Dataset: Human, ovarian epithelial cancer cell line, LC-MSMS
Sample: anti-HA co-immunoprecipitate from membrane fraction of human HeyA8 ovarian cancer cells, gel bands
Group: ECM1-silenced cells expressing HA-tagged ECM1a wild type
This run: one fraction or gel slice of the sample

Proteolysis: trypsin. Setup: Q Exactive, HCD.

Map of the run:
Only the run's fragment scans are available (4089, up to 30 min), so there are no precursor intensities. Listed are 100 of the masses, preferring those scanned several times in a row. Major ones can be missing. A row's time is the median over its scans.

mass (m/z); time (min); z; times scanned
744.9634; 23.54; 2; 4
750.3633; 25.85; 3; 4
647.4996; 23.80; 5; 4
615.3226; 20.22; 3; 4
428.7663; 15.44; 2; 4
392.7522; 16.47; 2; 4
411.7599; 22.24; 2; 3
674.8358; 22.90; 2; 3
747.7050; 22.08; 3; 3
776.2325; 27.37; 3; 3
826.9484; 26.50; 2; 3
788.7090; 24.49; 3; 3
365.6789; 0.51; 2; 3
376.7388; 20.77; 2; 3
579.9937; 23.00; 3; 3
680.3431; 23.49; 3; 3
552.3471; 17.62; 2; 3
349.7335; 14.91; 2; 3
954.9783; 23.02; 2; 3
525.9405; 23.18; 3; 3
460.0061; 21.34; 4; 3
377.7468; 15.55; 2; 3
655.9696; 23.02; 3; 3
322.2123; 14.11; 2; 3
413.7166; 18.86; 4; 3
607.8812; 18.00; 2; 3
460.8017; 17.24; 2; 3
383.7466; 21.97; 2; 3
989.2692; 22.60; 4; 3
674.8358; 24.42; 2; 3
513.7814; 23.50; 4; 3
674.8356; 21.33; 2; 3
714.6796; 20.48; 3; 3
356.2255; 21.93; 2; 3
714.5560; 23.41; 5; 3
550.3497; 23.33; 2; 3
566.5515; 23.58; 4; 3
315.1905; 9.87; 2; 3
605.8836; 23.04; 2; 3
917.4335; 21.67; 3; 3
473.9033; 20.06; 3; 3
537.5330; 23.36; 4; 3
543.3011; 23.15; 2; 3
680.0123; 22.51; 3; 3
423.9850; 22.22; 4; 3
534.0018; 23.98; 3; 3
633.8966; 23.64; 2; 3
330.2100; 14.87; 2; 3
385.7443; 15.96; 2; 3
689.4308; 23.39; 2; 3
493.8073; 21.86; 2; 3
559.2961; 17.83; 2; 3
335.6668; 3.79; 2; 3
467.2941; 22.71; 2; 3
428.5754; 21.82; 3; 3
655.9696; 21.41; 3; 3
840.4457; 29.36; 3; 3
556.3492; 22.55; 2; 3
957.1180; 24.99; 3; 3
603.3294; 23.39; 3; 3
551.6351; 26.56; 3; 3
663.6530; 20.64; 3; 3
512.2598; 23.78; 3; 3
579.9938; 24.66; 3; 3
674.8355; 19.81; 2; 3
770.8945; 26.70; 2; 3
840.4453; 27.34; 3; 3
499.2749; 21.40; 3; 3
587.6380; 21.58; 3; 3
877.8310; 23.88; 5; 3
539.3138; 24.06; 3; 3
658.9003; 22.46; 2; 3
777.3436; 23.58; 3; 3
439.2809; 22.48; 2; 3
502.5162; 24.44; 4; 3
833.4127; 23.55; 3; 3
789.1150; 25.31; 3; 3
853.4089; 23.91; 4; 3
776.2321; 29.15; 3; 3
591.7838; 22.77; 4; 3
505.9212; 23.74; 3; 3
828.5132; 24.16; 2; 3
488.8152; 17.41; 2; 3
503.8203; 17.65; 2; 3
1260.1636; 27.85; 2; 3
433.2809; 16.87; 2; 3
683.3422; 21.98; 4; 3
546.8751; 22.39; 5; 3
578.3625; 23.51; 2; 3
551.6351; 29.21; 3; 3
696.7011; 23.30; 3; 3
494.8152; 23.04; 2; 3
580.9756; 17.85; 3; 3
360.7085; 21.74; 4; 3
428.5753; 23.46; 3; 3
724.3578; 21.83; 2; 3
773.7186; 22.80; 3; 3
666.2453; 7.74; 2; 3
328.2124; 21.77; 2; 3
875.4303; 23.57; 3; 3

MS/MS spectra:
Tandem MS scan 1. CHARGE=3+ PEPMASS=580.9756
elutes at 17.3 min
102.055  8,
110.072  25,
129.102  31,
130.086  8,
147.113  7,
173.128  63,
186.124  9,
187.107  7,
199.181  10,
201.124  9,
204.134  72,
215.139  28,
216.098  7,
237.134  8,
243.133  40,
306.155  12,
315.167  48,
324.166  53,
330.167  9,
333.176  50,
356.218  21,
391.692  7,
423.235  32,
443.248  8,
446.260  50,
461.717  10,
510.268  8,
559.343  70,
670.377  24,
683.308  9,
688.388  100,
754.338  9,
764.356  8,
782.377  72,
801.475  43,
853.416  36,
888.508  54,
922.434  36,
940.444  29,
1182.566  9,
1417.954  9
Leading candidate: VSHVSTGGGASLELLEGK [very strong, 99%]
Protein: Phosphoglycerate kinase 1 (PGK1, P00558) (or a close relative)
Peak assignments: imm E = 102.055, imm H = 110.072, y1-H2O = 129.102, y1-NH3 = 130.086, y1 = 147.113, int(SL-CO) = 173.128, y2-H2O = 186.124, b2 = 187.107, int(SL) = 201.124, y2 = 204.134, int(LE-CO) = 215.139, int(TGG) = 216.098, int(HV) = 237.134, int(LE) = 243.133, b6++ = 306.155, y3-H2O = 315.167, b3 = 324.166, int(SLE) = 330.167, y3 = 333.176, int(LEL) = 356.218, b9++ = 391.692, b4 = 423.235, int(SLEL) = 443.248, y4 = 446.260, b11-H2O++ = 461.717, b5 = 510.268, y5 = 559.343, y6-H2O = 670.377, y6 = 688.388, b9-H2O = 764.356, b9 = 782.377, y7 = 801.475, b10 = 853.416, y8 = 888.508, b11-H2O = 922.434, b11 = 940.444, b13 = 1182.566

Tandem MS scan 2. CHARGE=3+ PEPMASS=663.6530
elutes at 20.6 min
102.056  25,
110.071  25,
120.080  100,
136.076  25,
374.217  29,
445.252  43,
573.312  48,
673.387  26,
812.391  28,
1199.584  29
Leading candidate: HDIAFVEFDNEVQAGAAR [weak, 60%]
Protein: U1 small nuclear ribonucleoprotein A (SNRPA, P09012), if the peptide is right
Peak assignments: imm E = 102.056, imm H = 110.071, imm F = 120.080, y4 = 374.217, y5 = 445.252, y6 = 573.312, b7 = 812.391

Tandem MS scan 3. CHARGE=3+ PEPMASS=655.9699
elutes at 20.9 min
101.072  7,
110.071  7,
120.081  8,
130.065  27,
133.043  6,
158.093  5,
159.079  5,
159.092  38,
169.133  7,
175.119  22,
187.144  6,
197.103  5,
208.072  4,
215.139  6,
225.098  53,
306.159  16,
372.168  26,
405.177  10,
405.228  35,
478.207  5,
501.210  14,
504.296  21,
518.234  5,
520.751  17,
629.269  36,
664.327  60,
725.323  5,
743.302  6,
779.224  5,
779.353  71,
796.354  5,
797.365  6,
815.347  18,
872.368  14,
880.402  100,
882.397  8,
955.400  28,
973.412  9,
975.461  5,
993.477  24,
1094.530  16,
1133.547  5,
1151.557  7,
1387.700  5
Leading candidate: SHFEQWGTLTDC[Carbamidomethyl]VVMR [very strong, 99%]
Protein: Heterogeneous nuclear ribonucleoprotein A1 (HNRNPA1, P09651) (or a close relative)
Peak assignments: imm Q = 101.072, imm H = 110.071, imm F = 120.081, imm C(cam) = 133.043, y1-NH3 = 158.093, imm W = 159.092, y1 = 175.119, int(TL-CO) = 187.144, a2 = 197.103, int(TL) = 215.139, b2 = 225.098, y2 = 306.159, b3 = 372.168, int(FEQ) = 405.177, y3 = 405.228, b8-H2O++ = 478.207, b4 = 501.210, y4 = 504.296, b5 = 629.269, y5 = 664.327, y6 = 779.353, b6 = 815.347, b7 = 872.368, y7 = 880.402, b8-H2O = 955.400, b8 = 973.412, y8 = 993.477, y9 = 1094.530, y10-H2O = 1133.547, y10 = 1151.557

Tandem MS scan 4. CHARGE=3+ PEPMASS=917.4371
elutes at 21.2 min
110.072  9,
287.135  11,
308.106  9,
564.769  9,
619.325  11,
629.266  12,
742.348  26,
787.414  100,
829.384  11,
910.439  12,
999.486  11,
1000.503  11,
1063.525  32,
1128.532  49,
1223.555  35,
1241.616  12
Leading candidate: AYHEQLSVAEITNAC[Carbamidomethyl]FEPANQMVK [strong, 90%]
Protein: Tubulin alpha-1A chain (TUBA1A, Q71U36) (or a close relative)
Peak assignments: imm H = 110.072, int(TNA) = 287.135, int(C[Carbamidomethyl]F) = 308.106, b10++ = 564.769, y5 = 619.325, b5 = 629.266, b6 = 742.348, y7 = 787.414, b7 = 829.384, b8-H2O = 910.439, b9 = 999.486, y9 = 1063.525, b10 = 1128.532, y10 = 1223.555, b11 = 1241.616

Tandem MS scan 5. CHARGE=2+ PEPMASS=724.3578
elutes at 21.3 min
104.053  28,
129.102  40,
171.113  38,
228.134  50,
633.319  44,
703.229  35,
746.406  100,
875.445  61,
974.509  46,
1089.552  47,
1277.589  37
Leading candidate: VAGMDVELTVEER [very strong, 99%]
Protein: 14-3-3 protein epsilon (YWHAE, P62258)
Peak assignments: imm M = 104.053, b2 = 171.113, b3 = 228.134, y5 = 633.319, y6 = 746.406, y7 = 875.445, y8 = 974.509, y9 = 1089.552, y11 = 1277.589

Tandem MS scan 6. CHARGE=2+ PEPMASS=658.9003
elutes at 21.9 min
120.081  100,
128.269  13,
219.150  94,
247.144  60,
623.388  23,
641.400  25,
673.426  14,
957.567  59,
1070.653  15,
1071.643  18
Leading candidate: VFIGNLNTLVVK [strong, 90%]
Protein: Isoform C1 of Heterogeneous nuclear ribonucleoproteins C1/C2 (HNRNPC, P07910-2) (or a close relative)
Peak assignments: imm F = 120.081, a2 = 219.150, b2 = 247.144, y6 = 673.426, y9 = 957.567, y10 = 1070.653

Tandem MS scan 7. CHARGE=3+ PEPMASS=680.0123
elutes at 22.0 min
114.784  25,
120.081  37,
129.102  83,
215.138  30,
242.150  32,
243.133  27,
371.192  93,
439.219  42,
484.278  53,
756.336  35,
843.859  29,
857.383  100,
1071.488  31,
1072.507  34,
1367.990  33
Leading candidate: IQEIIEQLDVTTSEYEK [strong, 90%]
Protein: 60 kDa heat shock protein, mitochondrial (HSPD1, P10809)
Peak assignments: y1-H2O = 129.102, int(EI-CO) = 215.138, b2 = 242.150, int(EI) = 243.133, b3 = 371.192, y3 = 439.219, b4 = 484.278, y6 = 756.336, y7 = 857.383, y9 = 1071.488

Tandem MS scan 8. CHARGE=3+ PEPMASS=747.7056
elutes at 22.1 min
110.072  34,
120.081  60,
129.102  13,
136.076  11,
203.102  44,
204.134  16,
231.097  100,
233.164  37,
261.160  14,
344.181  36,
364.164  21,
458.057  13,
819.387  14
Leading candidate: TELFIAAEGIHTGQFVYC[Carbamidomethyl]GK [strong, 90%]
Protein: Large ribosomal subunit protein uL2 (RPL8, P62917)
Peak assignments: imm H = 110.072, imm F = 120.081, y1-H2O = 129.102, imm Y = 136.076, a2 = 203.102, y2 = 204.134, b2 = 231.097, int(LF-CO) = 233.164, int(LF) = 261.160, b3 = 344.181, y3 = 364.164, y15++ = 819.387

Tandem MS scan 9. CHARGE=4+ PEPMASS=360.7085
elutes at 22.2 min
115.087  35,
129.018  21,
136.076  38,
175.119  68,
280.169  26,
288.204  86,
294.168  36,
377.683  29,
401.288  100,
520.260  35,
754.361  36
Leading candidate: RHPEYAVSVLLR [very strong, 99%]
Protein: Albumin (ALB, P02769, Bos taurus), a common contaminant
Peak assignments: imm Y = 136.076, y1 = 175.119, y2 = 288.204, b2 = 294.168, b6++ = 377.683, y3 = 401.288, b4 = 520.260, b6 = 754.361

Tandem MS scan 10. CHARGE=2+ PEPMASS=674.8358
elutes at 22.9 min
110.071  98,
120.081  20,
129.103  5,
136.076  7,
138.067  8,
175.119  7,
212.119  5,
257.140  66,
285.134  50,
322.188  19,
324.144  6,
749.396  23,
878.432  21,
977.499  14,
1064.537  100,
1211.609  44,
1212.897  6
Leading candidate: HFSVEGQLEFR [very strong, 99%]
Protein: Heat shock protein HSP 90-beta (HSP90AB1, P08238) (or a close relative)
Peak assignments: imm H = 110.071, imm F = 120.081, y1 = 175.119, a2 = 257.140, b2 = 285.134, y2 = 322.188, y6 = 749.396, y7 = 878.432, y8 = 977.499, y9 = 1064.537, y10 = 1211.609

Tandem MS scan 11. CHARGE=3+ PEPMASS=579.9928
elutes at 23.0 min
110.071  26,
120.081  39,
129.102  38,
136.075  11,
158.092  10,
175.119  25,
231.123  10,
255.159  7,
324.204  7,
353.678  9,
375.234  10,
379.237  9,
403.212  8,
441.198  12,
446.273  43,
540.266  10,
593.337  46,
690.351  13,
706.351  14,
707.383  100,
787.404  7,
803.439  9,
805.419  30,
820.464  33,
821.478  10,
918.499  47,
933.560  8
Leading candidate: KHPEVDVLINFASLR [very strong, 99%]
Protein: ATP-citrate synthase (ACLY, P53396)
Peak assignments: imm H = 110.071, imm F = 120.081, y1-NH3 = 158.092, y1 = 175.119, b6++ = 353.678, y3 = 375.234, b7++ = 403.212, int(PEVD) = 441.198, y4 = 446.273, int(PEVDV) = 540.266, y5 = 593.337, y6-NH3 = 690.351, b6 = 706.351, y6 = 707.383, b7-H2O = 787.404, y7-NH3 = 803.439, b7 = 805.419, y7 = 820.464, b8 = 918.499, y8 = 933.560

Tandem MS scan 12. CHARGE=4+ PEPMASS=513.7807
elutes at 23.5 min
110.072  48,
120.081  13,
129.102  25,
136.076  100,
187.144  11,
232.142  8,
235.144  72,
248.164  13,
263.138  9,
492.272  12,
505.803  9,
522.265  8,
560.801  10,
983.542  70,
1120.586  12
Leading candidate: YVATLGVEVHPLVFHTNR [weak, 60%]
Protein: GTP-binding nuclear protein Ran (RAN, P62826), if the peptide is right
Peak assignments: imm H = 110.072, imm F = 120.081, imm Y = 136.076, a2 = 235.144, b2 = 263.138, y8++ = 492.272, y9++ = 560.801, y8 = 983.542, y9 = 1120.586

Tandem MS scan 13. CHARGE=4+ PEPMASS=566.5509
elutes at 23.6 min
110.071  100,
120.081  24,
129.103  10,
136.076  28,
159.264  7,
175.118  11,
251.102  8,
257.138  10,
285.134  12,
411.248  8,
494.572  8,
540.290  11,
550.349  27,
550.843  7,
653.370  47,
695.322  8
Leading candidate: HFVDSHHQKPVNAIIEHVR [strong, 90%]
Protein: Staphylococcal nuclease domain-containing protein 1 (SND1, Q7KZF4)
Peak assignments: imm H = 110.071, imm F = 120.081, y1 = 175.118, a2 = 257.138, b2 = 285.134, y3 = 411.248, y4 = 540.290, y5 = 653.370

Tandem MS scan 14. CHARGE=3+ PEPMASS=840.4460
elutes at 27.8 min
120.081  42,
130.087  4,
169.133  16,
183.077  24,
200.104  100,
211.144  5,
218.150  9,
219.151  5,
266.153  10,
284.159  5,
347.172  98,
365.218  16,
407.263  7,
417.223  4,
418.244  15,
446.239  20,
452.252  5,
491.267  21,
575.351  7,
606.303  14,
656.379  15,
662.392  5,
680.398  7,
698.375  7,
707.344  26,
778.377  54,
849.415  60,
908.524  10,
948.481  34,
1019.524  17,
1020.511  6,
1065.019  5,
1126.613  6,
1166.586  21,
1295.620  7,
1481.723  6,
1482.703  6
Leading candidate: AQFVPLPVSVSVEFAVAATDC[Carbamidomethyl]IAK [very strong, 99%]
Protein: Alpha-2-HS-glycoprotein (AHSG, P12763, Bos taurus), a common contaminant
Peak assignments: imm F = 120.081, y1-NH3 = 130.087, b2-NH3 = 183.077, b2 = 200.104, int(PL) = 211.144, y2 = 218.150, int(PVS) = 284.159, b3 = 347.172, int(VPLP) = 407.263, a4 = 418.244, b4 = 446.239, y4 = 491.267, y5 = 606.303, b6 = 656.379, y6 = 707.344, y7 = 778.377, y8 = 849.415, y9 = 948.481, y10 = 1019.524, y11 = 1166.586, y12 = 1295.620, y14 = 1481.723

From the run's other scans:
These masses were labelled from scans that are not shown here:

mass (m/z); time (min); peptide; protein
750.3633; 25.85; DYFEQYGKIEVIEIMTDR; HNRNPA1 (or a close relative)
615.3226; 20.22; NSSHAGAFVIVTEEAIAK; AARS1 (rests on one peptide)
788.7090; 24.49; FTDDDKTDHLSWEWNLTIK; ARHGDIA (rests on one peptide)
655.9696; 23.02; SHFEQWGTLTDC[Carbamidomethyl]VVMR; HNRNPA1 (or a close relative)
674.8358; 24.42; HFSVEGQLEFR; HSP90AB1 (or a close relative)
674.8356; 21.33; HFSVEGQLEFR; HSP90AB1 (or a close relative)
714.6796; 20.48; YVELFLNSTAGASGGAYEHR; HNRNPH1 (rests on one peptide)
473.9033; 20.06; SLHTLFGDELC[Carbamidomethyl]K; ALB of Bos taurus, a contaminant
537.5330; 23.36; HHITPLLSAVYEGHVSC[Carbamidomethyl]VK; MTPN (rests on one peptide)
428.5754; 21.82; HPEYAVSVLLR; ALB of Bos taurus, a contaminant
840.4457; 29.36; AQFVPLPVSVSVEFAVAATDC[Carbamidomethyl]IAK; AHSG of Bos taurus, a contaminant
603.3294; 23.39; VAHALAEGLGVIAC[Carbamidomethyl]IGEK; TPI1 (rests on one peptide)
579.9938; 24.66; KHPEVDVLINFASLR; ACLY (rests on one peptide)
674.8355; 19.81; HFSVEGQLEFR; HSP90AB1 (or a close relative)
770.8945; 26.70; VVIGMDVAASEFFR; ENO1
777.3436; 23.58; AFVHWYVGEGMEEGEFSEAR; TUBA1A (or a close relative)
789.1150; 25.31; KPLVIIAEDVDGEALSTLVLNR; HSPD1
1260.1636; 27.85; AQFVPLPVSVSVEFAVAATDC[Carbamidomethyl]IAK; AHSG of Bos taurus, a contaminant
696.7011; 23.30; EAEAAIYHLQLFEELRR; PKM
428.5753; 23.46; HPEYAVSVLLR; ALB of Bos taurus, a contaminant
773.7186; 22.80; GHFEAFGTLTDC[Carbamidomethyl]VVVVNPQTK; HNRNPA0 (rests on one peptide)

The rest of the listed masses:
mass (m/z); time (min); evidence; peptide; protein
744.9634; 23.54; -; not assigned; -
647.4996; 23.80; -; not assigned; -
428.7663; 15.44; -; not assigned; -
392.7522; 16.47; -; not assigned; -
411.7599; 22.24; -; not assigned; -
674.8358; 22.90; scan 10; HFSVEGQLEFR; HSP90AB1 (or a close relative)
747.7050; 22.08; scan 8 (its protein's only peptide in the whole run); TELFIAAEGIHTGQFVYC[Carbamidomethyl]GK; RPL8 (rests on one peptide)
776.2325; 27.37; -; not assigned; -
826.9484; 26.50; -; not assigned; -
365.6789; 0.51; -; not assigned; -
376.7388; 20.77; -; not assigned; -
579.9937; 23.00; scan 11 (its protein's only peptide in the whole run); KHPEVDVLINFASLR; ACLY (rests on one peptide)
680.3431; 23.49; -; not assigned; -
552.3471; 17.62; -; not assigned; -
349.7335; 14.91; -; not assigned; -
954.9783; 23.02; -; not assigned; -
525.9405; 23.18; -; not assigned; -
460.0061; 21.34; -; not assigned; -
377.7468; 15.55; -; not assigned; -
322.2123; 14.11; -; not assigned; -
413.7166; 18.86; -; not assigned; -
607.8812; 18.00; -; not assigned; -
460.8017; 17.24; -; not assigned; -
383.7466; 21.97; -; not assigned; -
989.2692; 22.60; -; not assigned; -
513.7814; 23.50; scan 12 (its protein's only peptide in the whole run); YVATLGVEVHPLVFHTNR (uncertain); RAN, if the peptide is right (rests on one peptide)
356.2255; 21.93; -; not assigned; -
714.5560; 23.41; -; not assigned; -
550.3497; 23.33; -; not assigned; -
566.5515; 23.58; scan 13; HFVDSHHQKPVNAIIEHVR; SND1
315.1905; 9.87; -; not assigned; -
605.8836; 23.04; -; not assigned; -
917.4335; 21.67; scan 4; AYHEQLSVAEITNAC[Carbamidomethyl]FEPANQMVK; TUBA1A (or a close relative)
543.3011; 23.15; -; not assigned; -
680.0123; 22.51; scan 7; IQEIIEQLDVTTSEYEK; HSPD1
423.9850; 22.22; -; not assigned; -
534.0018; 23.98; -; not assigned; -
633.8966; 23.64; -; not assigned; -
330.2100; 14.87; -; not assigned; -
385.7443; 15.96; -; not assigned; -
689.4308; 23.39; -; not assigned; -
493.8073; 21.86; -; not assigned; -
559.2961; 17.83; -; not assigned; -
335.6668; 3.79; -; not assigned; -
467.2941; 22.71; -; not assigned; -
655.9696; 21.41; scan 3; SHFEQWGTLTDC[Carbamidomethyl]VVMR; HNRNPA1 (or a close relative)
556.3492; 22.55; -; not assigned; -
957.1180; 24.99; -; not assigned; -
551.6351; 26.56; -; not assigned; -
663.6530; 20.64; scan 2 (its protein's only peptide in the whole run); HDIAFVEFDNEVQAGAAR (uncertain); SNRPA, if the peptide is right (rests on one peptide)
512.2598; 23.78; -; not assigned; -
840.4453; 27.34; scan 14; AQFVPLPVSVSVEFAVAATDC[Carbamidomethyl]IAK; AHSG of Bos taurus, a contaminant
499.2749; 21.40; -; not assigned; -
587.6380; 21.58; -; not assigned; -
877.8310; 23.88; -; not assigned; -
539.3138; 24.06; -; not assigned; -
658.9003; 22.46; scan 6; VFIGNLNTLVVK; HNRNPC (or a close relative)
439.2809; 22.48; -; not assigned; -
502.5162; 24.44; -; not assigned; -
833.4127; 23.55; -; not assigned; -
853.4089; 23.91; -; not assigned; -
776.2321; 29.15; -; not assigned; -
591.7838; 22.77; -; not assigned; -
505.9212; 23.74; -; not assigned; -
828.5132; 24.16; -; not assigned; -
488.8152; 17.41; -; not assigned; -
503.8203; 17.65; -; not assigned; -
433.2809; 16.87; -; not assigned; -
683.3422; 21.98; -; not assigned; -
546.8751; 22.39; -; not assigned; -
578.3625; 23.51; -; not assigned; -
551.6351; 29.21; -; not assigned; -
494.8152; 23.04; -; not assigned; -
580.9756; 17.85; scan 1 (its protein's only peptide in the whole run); VSHVSTGGGASLELLEGK; PGK1 (or a close relative) (rests on one peptide)
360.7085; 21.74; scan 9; RHPEYAVSVLLR; ALB of Bos taurus, a contaminant
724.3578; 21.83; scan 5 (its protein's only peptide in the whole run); VAGMDVELTVEER; YWHAE (rests on one peptide)
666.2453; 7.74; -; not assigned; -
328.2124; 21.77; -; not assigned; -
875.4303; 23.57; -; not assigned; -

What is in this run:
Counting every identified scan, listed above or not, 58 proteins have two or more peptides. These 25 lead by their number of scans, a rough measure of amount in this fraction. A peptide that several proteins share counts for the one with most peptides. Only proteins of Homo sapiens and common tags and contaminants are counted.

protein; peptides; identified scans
Albumin (ALB, P02769, Bos taurus), a common contaminant; 26; 65
Heat shock protein HSP 90-beta (HSP90AB1, P08238); 5; 44
Keratin, type II cytoskeletal 1 (KRT1, P04264), a common contaminant; 28; 38
Alpha-2-HS-glycoprotein (AHSG, P12763, Bos taurus), a common contaminant; 6; 37
Keratin, type I cytoskeletal 10 (KRT10, P13645), a common contaminant; 19; 22
Keratin, type I cytoskeletal 9 (KRT9, P35527), a common contaminant; 16; 21
60 kDa heat shock protein, mitochondrial (HSPD1, P10809); 10; 20
Trypsin (P00761, Sus scrofa), a common contaminant; 8; 18
Glyceraldehyde-3-phosphate dehydrogenase (GAPDH, P04406); 4; 15
Tubulin alpha-1A chain (TUBA1A, Q71U36) (or a close relative); 4; 13
Keratin, type II cytoskeletal 2 epidermal (KRT2, P35908), a common contaminant; 12; 12
Keratin, type I cytoskeletal 14 (KRT14, P02533), a common contaminant; 11; 11
Pyruvate kinase PKM (PKM, P14618); 3; 11
Alpha-enolase (ENO1, P06733); 7; 10
Vimentin (VIM, P08670); 5; 10
Heterogeneous nuclear ribonucleoprotein A1 (HNRNPA1, P09651) (or a close relative); 3; 10
Actin, cytoplasmic 2 (ACTG1, P63261) (or a close relative); 4; 9
ADP-ribosylation factor 1 (ARF1, P84077) (or a close relative); 2; 9
Staphylococcal nuclease domain-containing protein 1 (SND1, Q7KZF4); 3; 8
Hornerin (HRNR, Q86YZ3), a common contaminant; 6; 6
T-complex protein 1 subunit beta (CCT2, P78371); 4; 6
Elongation factor 2 (EEF2, P13639); 4; 5
Transketolase (TKT, P29401); 3; 5
Isoform C1 of Heterogeneous nuclear ribonucleoproteins C1/C2 (HNRNPC, P07910-2); 3; 5
Histone H2A type 1-A (H2AC1, Q96QV6) (or a close relative); 2; 5